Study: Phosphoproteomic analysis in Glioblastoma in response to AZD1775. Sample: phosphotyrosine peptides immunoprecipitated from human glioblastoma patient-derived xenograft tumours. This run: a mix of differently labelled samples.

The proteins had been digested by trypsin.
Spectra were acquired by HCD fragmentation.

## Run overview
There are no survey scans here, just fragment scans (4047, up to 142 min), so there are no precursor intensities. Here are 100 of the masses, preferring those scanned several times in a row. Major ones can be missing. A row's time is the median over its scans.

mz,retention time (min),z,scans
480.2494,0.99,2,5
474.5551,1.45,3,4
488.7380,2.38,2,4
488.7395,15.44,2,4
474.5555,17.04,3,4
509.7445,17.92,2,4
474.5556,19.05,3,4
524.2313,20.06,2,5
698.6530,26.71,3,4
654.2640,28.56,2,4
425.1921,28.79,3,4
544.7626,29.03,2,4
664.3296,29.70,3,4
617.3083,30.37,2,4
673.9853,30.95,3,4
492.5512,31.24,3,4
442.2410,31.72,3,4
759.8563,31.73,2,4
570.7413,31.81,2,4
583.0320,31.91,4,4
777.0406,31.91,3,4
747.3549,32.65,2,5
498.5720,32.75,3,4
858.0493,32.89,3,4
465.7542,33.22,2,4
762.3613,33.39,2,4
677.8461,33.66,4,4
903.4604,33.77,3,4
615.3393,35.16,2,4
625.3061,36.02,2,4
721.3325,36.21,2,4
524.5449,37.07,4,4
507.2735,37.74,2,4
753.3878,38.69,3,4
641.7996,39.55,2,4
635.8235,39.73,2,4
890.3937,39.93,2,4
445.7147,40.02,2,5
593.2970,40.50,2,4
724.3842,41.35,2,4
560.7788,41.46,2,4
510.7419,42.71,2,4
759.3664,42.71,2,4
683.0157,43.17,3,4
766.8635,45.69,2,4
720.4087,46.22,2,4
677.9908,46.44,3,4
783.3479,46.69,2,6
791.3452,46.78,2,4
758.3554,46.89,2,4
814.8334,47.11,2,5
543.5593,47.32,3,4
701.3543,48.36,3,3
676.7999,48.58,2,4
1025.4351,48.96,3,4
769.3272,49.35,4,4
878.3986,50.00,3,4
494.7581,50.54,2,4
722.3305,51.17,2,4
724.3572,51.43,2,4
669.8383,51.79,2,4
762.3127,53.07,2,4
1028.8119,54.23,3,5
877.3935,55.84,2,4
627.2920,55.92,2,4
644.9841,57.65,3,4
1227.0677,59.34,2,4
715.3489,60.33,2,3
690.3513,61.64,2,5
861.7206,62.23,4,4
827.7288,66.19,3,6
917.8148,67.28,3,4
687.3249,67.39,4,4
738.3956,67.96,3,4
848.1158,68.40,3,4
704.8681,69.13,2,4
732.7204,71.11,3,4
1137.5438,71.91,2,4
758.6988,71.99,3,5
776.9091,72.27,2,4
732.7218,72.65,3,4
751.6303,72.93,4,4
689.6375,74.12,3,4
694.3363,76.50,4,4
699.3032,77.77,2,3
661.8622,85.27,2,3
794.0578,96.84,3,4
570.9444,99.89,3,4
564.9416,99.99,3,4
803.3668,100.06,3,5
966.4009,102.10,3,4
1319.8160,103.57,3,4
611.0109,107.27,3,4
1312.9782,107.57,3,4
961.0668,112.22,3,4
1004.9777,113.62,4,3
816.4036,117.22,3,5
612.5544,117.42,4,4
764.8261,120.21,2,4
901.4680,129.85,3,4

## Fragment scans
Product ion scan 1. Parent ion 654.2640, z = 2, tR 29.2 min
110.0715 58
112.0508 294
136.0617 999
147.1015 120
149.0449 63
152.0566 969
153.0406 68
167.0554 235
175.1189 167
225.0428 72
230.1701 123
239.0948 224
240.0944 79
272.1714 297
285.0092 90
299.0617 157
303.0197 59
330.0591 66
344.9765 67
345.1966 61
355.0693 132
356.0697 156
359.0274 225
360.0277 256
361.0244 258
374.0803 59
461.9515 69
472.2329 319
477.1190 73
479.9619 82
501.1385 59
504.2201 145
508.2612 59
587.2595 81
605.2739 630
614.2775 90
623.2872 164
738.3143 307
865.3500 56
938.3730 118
Labelled peaks: {"y1": 175.1189, "y2": 272.1714, "b1": 345.1966, "b2": 508.2612, "b3": 623.2872, "b4": 738.3143, "y4-H3PO4": 472.2329, "y5-H3PO4": 587.2595, "y7-H3PO4": 865.3500, "b6-H3PO4": 938.3730, "p-H3PO4^2": 605.2739, "whole tag": 230.1701}
Candidate: (+229.16)-DYDDMS(+79.97)PR
ID confidence: confident
Could also be: none found

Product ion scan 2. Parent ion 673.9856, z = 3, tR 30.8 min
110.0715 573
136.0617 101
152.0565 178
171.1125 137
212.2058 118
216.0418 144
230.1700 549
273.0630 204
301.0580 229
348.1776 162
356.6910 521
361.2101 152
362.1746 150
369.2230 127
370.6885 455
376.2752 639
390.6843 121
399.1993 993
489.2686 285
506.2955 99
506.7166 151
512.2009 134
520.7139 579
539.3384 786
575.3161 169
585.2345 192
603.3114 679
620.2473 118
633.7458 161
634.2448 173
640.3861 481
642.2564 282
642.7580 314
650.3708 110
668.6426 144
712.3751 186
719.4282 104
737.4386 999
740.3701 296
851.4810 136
Labelled peaks: {"y1": 376.2752, "y2": 539.3384, "y3": 640.3861, "y4": 737.4386, "y4^2": 369.2230, "y5": 851.4810, "b1": 361.2101, "b2": 489.2686, "b3": 603.3114, "b4": 740.3701, "b4^2": 370.6885, "b5^2": 399.1993, "b6^2": 520.7139, "b7^2": 585.2345, "b8^2": 642.2564, "y4-H2O": 719.4282, "b4-NH3^2": 362.1746, "b5-NH3^2": 390.6843, "b6-NH3^2": 512.2009, "b8-NH3^2": 633.7458, "a3": 575.3161, "a4": 712.3751, "GY(+79.97)-CO internal": 273.0630, "GY(+79.97) internal": 301.0580, "imm H": 110.0715, "imm Y(ph)": 216.0418, "whole tag": 230.1700, "b8-NH3^2 isotope": 634.2448, "b8^2 isotope": 642.7580}
Candidate: (+229.16)-MQNHGY(+79.97)ENPTYK(+229.16)
ID confidence: confident
Could also be: none found

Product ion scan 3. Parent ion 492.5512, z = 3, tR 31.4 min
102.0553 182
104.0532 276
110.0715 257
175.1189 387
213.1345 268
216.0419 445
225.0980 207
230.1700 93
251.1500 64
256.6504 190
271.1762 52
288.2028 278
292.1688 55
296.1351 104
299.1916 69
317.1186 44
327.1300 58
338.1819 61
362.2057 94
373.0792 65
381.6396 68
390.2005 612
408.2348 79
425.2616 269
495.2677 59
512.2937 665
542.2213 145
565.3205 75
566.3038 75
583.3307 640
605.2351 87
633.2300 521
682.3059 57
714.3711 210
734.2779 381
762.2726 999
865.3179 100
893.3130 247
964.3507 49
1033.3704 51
Labelled peaks: {"y1": 175.1189, "y2": 288.2028, "y3": 425.2616, "y3^2": 213.1345, "y4": 512.2937, "y4^2": 256.6504, "y5": 583.3307, "y5^2": 292.1688, "y6": 714.3711, "b1": 390.2005, "b2": 633.2300, "b3": 762.2726, "b4": 893.3130, "b5": 964.3507, "y2-NH3": 271.1762, "y3-NH3": 408.2348, "y4-NH3": 495.2677, "y5-H2O": 565.3205, "y5-NH3": 566.3038, "b6-H2O": 1033.3704, "a1": 362.2057, "a2": 605.2351, "a3": 734.2779, "a4": 865.3179, "SH internal": 225.0980, "HL internal": 251.1500, "ASH internal": 296.1351, "SHL internal": 338.1819, "Y(+79.97)E internal": 373.0792, "imm E": 102.0553, "imm M": 104.0532, "imm H": 110.0715, "imm Y(ph)": 216.0419, "whole tag": 230.1700}
Candidate: (+229.16)-C(+57.02)Y(+79.97)EMASHLR
ID confidence: confident
Could also be: none found

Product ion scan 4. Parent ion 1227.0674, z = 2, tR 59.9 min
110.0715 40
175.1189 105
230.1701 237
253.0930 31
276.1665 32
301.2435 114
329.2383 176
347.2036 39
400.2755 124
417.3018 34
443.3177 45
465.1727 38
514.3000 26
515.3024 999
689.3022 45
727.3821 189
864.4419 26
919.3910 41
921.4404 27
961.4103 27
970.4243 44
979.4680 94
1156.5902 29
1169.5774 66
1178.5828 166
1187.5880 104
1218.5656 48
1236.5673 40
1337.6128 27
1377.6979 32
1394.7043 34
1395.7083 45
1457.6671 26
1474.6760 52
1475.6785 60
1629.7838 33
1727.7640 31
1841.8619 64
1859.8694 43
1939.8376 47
Labelled peaks: {"y1": 175.1189, "y2": 276.1665, "y3": 347.2036, "y5": 689.3022, "y7": 919.3910, "y10": 1236.5673, "y11": 1337.6128, "y12": 1474.6760, "b1": 329.2383, "b2": 400.2755, "b3": 515.3024, "b5": 727.3821, "b6": 864.4419, "b7": 979.4680, "y16-NH3^2": 961.4103, "a1": 301.2435, "p-NH3^2": 1218.5656, "DH internal": 253.0930, "DPDH internal": 465.1727, "imm H": 110.0715, "whole tag": 230.1701, "y12 isotope": 1475.6785}
Candidate: (+229.16)-VADPDHDHTGFLTEY(+79.97)VATR
ID confidence: confident
Could also be: none found

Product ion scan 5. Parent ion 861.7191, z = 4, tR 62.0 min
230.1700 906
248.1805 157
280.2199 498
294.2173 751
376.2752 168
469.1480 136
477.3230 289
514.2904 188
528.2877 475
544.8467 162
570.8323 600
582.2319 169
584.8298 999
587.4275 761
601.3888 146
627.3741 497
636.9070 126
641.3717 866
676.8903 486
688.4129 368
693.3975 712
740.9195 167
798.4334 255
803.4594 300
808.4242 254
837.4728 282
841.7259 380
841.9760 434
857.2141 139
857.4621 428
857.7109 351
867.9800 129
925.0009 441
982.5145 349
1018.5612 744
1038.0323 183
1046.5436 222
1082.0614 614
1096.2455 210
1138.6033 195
Labelled peaks: {"y1": 376.2752, "y2": 477.3230, "y4": 693.3975, "y5": 808.4242, "y7": 1018.5612, "y8^2": 688.4129, "y10^2": 803.4594, "y11^2": 867.9800, "y12^2": 925.0009, "y13^2": 982.5145, "y14^2": 1046.5436, "y15^2": 1082.0614, "y16^2": 1138.6033, "b1": 587.4275, "b1^2": 294.2173, "b4^2": 528.2877, "b5^2": 584.8298, "b6^2": 641.3717, "b7^2": 676.8903, "b8^2": 740.9195, "b9^2": 798.4334, "y14-NH3^2": 1038.0323, "p-H2O^4": 857.2141, "p-NH3^4": 857.4621, "PY(+79.97)Q internal": 469.1480, "PY(+79.97)QL internal": 582.2319, "whole tag": 230.1700, "p-NH3^4 isotope": 857.7109}
Candidate: (+229.16)-K(+229.16)PY(+79.97)QLIAQDNETEK(+229.16)PIDSETK(+229.16)
ID confidence: confident
Could also be: none found

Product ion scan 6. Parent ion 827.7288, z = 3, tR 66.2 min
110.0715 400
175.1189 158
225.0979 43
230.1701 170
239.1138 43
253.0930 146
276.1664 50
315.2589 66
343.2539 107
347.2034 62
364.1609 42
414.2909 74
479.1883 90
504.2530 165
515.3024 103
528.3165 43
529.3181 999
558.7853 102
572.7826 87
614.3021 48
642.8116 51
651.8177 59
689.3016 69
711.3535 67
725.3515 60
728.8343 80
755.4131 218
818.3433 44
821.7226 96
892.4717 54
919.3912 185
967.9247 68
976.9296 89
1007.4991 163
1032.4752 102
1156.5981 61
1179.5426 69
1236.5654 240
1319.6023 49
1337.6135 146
Labelled peaks: {"y1": 175.1189, "y2": 276.1664, "y3": 347.2034, "y5": 689.3016, "y6": 818.3433, "y7": 919.3912, "y8": 1032.4752, "y9": 1179.5426, "y10": 1236.5654, "y11": 1337.6135, "y16^2": 976.9296, "b1": 343.2539, "b2": 414.2909, "b3": 529.3181, "b5": 755.4131, "b6": 892.4717, "b7": 1007.4991, "b7^2": 504.2530, "b8^2": 572.7826, "b10^2": 651.8177, "b11^2": 725.3515, "y11-H2O": 1319.6023, "y12-H2O^2": 728.8343, "y16-H2O^2": 967.9247, "b9-H2O^2": 614.3021, "b10-H2O^2": 642.8116, "a1": 315.2589, "p-H2O^3": 821.7226, "HD-CO internal": 225.0979, "HT internal": 239.1138, "HD internal": 253.0930, "PEH internal": 364.1609, "DPEH internal": 479.1883, "imm H": 110.0715, "whole tag": 230.1701}
Candidate: (+229.16)-IADPEHDHTGFLTEY(+79.97)VATR
ID confidence: confident
Could also be: none found

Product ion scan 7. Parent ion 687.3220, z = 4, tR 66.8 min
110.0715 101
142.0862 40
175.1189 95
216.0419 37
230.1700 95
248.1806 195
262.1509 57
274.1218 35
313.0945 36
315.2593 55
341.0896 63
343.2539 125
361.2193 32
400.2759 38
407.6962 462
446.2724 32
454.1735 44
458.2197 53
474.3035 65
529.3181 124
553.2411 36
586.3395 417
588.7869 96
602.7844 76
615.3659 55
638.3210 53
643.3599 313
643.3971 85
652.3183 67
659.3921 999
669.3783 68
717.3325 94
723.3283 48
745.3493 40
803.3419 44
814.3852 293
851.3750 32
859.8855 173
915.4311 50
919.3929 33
Labelled peaks: {"y1": 175.1189, "y2": 262.1509, "y3": 361.2193, "y4": 474.3035, "y5": 717.3325, "y6": 814.3852, "y6^2": 407.6962, "y7": 915.4311, "y7^2": 458.2197, "b1": 343.2539, "b9^2": 602.7844, "b10^2": 652.3183, "b12^2": 745.3493, "b14^2": 859.8855, "b14-NH3^2": 851.3750, "a1": 315.2593, "PY(+79.97)L internal": 454.1735, "PY(+79.97)LV internal": 553.2411, "imm H": 110.0715, "imm Y(ph)": 216.0419, "whole tag": 230.1700}
Candidate: (+229.16)-LC(+57.02)DFGSASHVADNDITPY(+79.97)LVSR
ID confidence: confident
Could also be: none found

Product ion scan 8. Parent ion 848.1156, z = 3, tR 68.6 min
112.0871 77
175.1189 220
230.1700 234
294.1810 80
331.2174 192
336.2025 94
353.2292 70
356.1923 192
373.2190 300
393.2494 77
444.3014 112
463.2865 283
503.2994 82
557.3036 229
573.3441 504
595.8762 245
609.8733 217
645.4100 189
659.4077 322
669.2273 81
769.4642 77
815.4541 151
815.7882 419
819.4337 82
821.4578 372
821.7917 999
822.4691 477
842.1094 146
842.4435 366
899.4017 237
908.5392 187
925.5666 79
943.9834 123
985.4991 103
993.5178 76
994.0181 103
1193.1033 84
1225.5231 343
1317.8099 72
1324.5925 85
Labelled peaks: {"y1": 175.1189, "y3": 373.2190, "y5": 557.3036, "y7": 899.4017, "y10": 1225.5231, "y11": 1324.5925, "y17^2": 985.4991, "b1": 331.2174, "b2": 444.3014, "b3": 573.3441, "b5": 769.4642, "b6": 925.5666, "b6^2": 463.2865, "b9^2": 609.8733, "b10": 1317.8099, "b10^2": 659.4077, "b13^2": 822.4691, "b14^2": 943.9834, "b15^2": 993.5178, "y3-NH3": 356.1923, "b6-NH3": 908.5392, "b7-NH3^2": 503.2994, "p-H3PO4^3": 815.4541, "p-H2O^3": 842.1094, "p-NH3^3": 842.4435, "PPV internal": 294.1810, "PVR internal": 353.2292, "PPVV internal": 393.2494, "PNDY(+79.97)V internal": 669.2273, "imm R-NH3": 112.0871, "whole tag": 230.1700, "p-H3PO4^3 isotope": 815.7882, "b15^2 isotope": 994.0181}
Candidate: (+229.16)-TLEPVRPPVVPNDY(+79.97)VPSPTR
ID confidence: confident
Could also be: none found

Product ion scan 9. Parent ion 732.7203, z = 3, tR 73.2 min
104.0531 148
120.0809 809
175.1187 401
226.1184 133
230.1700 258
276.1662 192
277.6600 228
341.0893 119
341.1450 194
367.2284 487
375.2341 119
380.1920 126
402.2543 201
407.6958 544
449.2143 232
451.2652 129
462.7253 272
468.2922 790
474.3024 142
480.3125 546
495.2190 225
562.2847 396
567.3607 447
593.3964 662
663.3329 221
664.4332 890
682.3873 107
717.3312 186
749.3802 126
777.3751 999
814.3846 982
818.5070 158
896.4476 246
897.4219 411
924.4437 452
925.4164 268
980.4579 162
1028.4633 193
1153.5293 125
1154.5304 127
Labelled peaks: {"y1": 175.1187, "y4": 468.2922, "y5": 567.3607, "y6": 682.3873, "y7": 925.4164, "y9": 1153.5293, "b1": 367.2284, "b2": 480.3125, "b3": 593.3964, "b4": 664.4332, "b6": 818.5070, "y4-NH3": 451.2652, "APG internal": 226.1184, "PQD internal": 341.1450, "PGPQ internal": 380.1920, "PGPQD internal": 495.2190, "whole tag": 230.1700, "y9 isotope": 1154.5304}
Candidate: (+229.16)-HLLAPGPQDIY(+79.97)DVPPVR
ID confidence: confident
Could also be: none found

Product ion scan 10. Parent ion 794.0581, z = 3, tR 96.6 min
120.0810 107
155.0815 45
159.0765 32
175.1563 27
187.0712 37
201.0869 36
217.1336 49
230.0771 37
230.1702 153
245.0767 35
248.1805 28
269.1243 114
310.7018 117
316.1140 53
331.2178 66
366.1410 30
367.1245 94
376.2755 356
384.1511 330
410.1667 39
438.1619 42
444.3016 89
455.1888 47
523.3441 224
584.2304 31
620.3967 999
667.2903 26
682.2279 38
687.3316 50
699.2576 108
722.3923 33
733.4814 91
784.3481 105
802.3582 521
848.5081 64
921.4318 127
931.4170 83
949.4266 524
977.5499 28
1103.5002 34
Labelled peaks: {"y1": 376.2755, "y2": 523.3441, "y3": 620.3967, "y3^2": 310.7018, "y4": 733.4814, "y5": 848.5081, "y6": 977.5499, "b1": 331.2178, "b2": 444.3016, "b3": 687.3316, "b4": 802.3582, "b5": 949.4266, "b7": 1103.5002, "b4-H2O": 784.3481, "b5-H2O": 931.4170, "a5": 921.4318, "PG internal": 155.0815, "DA-CO internal": 159.0765, "DA internal": 187.0712, "AE internal": 201.0869, "ND internal": 230.0771, "ED internal": 245.0767, "PGN internal": 269.1243, "DAE internal": 316.1140, "PGND internal": 384.1511, "PGNDA internal": 455.1888, "PGNDAE internal": 584.2304, "imm F": 120.0810, "whole tag": 230.1702}
Candidate: (+229.16)-TLY(+79.97)DFPGNDAEDLPFK(+229.16)
ID confidence: confident
Could also be: none found

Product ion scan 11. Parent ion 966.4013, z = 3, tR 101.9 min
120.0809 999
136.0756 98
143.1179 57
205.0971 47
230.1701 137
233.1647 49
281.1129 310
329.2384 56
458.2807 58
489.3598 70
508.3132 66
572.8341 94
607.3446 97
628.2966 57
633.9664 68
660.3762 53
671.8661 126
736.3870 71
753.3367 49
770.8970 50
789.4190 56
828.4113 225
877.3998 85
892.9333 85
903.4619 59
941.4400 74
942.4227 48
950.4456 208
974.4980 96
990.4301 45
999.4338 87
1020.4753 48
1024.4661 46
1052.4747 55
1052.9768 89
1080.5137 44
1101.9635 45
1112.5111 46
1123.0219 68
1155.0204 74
Labelled peaks: {"y2": 281.1129, "b1": 329.2384, "b2": 458.2807, "b5^2": 508.3132, "b6^2": 572.8341, "b7-H3PO4^2": 607.3446, "b8-H3PO4^2": 671.8661, "b9-H3PO4^2": 736.3870, "b11-H3PO4^2": 877.3998, "b13-H3PO4^2": 999.4338, "GF internal": 205.0971, "imm F": 120.0809, "whole tag": 230.1701}
Candidate: (+229.16)-VEAK(+229.16)EES(+79.97)EES(+79.97)DEDM(+15.99)GFGLFD
ID confidence: confident
Could also be: none found

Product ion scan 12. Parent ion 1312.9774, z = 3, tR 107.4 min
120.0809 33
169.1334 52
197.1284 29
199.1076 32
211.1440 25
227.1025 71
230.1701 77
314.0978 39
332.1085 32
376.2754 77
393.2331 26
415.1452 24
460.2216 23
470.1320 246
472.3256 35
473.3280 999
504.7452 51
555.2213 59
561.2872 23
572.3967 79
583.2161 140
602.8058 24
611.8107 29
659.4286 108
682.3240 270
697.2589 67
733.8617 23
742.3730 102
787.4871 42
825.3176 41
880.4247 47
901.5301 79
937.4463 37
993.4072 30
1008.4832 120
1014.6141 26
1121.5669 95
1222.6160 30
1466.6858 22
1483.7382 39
Labelled peaks: {"y1": 376.2754, "y2": 473.3280, "y3": 572.3967, "y4": 659.4286, "y5": 787.4871, "y6": 901.5301, "y7": 1014.6141, "y10": 1483.7382, "y10^2": 742.3730, "b1": 393.2331, "b4": 682.3240, "b6": 880.4247, "b7": 937.4463, "b8": 1008.4832, "b9": 1121.5669, "b10": 1222.6160, "b12": 1466.6858, "y10-NH3^2": 733.8617, "PV-CO internal": 169.1334, "PV internal": 197.1284, "PT internal": 199.1076, "LP internal": 211.1440, "PE internal": 227.1025, "EDS-H2O internal": 314.0978, "EDS internal": 332.1085, "PEY(+79.97) internal": 470.1320, "PEY(+79.97)I internal": 583.2161, "PEY(+79.97)IN internal": 697.2589, "PEY(+79.97)INQ internal": 825.3176, "imm F": 120.0809, "whole tag": 230.1701}
Candidate: (+229.16)-YSSDPTGALTEDSIDDTFLPVPEY(+79.97)INQSVPK(+229.16)
ID confidence: confident
Could also be: none found

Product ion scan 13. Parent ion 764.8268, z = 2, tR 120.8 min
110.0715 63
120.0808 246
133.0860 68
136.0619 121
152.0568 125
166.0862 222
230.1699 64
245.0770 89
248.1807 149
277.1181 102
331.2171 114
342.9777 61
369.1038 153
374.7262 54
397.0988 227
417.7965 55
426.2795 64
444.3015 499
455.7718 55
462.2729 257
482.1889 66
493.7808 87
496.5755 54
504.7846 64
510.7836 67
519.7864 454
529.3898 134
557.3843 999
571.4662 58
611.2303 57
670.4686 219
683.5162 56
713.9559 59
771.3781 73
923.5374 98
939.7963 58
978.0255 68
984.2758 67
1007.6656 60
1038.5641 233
Labelled peaks: {"y1": 166.0862, "b1": 331.2171, "b2": 444.3015, "b3": 557.3843, "b4": 670.4686, "y2-H2O": 277.1181, "a3": 529.3898, "DE internal": 245.0770, "imm F": 120.0808, "whole tag": 230.1699}
Candidate: (+229.16)-TLLLS(+79.97)S(+79.97)DDEF
ID confidence: confident
Could also be: none found

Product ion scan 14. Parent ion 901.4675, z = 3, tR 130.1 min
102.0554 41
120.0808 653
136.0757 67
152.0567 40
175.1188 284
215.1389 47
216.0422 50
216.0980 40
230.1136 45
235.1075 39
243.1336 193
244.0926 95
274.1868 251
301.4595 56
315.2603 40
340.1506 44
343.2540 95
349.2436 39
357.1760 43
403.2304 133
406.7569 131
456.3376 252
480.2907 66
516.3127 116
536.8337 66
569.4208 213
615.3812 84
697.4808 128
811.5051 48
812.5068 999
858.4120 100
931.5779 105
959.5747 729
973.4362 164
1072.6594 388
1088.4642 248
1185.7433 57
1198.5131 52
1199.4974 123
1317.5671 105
Labelled peaks: {"y1": 175.1188, "y2": 274.1868, "y3": 403.2304, "y4": 516.3127, "y5": 615.3812, "y6": 858.4120, "y7": 973.4362, "y8": 1088.4642, "y10": 1317.5671, "b1": 343.2540, "b2": 456.3376, "b3": 569.4208, "b4": 697.4808, "b5": 812.5068, "b6": 959.5747, "b7": 1072.6594, "b8": 1185.7433, "y9-H2O": 1198.5131, "y9-NH3": 1199.4974, "a1": 315.2603, "a6": 931.5779, "LE-CO internal": 215.1389, "QD-CO internal": 216.0980, "TQ internal": 230.1136, "LE internal": 243.1336, "QD internal": 244.0926, "IQD internal": 357.1760, "imm E": 102.0554, "imm F": 120.0808, "imm Y": 136.0757, "imm Y(ph)": 216.0422}
Candidate: (+229.16)-LIIQDFILEATQDDY(+79.97)VLEVR
ID confidence: confident
Could also be: none found

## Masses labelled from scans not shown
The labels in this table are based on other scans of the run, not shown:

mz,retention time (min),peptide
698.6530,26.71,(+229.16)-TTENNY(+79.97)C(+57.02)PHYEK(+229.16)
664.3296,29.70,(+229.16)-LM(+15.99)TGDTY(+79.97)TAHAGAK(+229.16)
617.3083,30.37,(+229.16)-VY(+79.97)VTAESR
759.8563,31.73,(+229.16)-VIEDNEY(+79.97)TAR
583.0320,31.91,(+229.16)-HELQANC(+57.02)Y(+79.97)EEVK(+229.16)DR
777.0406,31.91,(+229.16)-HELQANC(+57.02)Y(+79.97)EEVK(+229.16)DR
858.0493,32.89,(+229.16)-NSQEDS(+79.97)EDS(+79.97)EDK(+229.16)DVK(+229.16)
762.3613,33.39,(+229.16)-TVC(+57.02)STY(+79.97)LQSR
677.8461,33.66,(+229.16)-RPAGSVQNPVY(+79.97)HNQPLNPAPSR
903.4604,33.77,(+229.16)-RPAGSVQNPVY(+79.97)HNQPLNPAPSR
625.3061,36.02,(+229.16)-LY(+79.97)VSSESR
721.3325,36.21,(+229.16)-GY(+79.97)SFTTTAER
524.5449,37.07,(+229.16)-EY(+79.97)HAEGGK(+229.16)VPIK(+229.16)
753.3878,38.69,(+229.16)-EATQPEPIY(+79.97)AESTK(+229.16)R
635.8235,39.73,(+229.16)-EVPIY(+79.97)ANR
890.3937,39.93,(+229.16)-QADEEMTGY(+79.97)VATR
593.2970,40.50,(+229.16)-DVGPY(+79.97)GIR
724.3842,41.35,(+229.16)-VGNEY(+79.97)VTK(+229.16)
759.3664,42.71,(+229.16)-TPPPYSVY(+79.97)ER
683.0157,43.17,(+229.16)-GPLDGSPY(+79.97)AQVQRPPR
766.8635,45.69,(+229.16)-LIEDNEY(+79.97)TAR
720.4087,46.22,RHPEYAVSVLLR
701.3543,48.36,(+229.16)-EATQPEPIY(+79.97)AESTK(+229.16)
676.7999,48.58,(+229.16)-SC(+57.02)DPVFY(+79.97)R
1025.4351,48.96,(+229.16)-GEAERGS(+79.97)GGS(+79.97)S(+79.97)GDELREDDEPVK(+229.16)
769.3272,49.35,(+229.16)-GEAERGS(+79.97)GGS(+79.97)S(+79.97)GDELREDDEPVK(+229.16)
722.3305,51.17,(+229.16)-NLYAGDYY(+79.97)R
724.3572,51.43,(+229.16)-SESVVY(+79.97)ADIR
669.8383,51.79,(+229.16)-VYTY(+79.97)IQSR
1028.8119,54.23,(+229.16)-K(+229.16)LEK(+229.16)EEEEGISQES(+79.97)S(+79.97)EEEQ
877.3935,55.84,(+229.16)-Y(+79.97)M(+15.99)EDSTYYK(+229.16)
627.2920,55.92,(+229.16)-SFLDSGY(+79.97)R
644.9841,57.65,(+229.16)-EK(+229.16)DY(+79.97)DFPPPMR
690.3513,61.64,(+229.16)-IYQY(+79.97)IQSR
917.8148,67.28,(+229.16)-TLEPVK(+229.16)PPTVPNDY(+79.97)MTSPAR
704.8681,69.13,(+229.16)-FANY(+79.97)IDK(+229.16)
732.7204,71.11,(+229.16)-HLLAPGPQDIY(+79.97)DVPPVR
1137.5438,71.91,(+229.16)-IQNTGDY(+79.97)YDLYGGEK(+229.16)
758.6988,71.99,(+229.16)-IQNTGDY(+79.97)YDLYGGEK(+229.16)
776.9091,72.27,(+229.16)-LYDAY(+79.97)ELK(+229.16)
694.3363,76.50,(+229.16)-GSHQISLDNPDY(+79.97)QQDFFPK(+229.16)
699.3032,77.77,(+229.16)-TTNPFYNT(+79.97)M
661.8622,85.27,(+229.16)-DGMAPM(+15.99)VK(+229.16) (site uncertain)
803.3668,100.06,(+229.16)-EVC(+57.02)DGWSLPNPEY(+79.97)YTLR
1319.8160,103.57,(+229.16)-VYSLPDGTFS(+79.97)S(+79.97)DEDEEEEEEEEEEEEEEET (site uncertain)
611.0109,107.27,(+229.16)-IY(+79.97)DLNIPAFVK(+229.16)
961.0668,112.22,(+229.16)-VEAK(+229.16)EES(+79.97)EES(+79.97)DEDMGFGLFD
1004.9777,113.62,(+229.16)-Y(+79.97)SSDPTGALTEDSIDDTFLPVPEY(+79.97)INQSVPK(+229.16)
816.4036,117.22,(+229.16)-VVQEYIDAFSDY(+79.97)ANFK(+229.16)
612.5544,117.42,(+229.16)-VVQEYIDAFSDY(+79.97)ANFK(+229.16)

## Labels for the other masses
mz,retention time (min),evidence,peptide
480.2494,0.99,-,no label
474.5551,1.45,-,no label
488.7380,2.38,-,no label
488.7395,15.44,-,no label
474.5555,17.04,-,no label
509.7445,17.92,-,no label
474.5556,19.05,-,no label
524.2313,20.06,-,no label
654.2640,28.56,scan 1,(+229.16)-DYDDMS(+79.97)PR
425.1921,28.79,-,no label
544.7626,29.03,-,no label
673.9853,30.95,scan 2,(+229.16)-MQNHGY(+79.97)ENPTYK(+229.16)
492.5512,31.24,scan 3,(+229.16)-C(+57.02)Y(+79.97)EMASHLR
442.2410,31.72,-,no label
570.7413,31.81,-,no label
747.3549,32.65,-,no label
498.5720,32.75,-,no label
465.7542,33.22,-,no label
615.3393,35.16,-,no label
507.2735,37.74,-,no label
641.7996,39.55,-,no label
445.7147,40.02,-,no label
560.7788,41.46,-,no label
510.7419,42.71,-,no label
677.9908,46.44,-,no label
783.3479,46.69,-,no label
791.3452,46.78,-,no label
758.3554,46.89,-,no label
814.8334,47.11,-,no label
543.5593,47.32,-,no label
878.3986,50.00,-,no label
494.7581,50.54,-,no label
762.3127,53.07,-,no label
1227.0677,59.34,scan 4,(+229.16)-VADPDHDHTGFLTEY(+79.97)VATR
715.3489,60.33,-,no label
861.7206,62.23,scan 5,(+229.16)-K(+229.16)PY(+79.97)QLIAQDNETEK(+229.16)PIDSETK(+229.16)
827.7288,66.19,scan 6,(+229.16)-IADPEHDHTGFLTEY(+79.97)VATR
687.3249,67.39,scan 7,(+229.16)-LC(+57.02)DFGSASHVADNDITPY(+79.97)LVSR
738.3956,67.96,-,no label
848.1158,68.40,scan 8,(+229.16)-TLEPVRPPVVPNDY(+79.97)VPSPTR
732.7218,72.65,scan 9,(+229.16)-HLLAPGPQDIY(+79.97)DVPPVR
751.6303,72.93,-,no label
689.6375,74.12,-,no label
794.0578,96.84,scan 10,(+229.16)-TLY(+79.97)DFPGNDAEDLPFK(+229.16)
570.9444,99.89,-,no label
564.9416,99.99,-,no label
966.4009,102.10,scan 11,(+229.16)-VEAK(+229.16)EES(+79.97)EES(+79.97)DEDM(+15.99)GFGLFD
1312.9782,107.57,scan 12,(+229.16)-YSSDPTGALTEDSIDDTFLPVPEY(+79.97)INQSVPK(+229.16)
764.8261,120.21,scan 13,(+229.16)-TLLLS(+79.97)S(+79.97)DDEF
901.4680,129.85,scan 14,(+229.16)-LIIQDFILEATQDDY(+79.97)VLEVR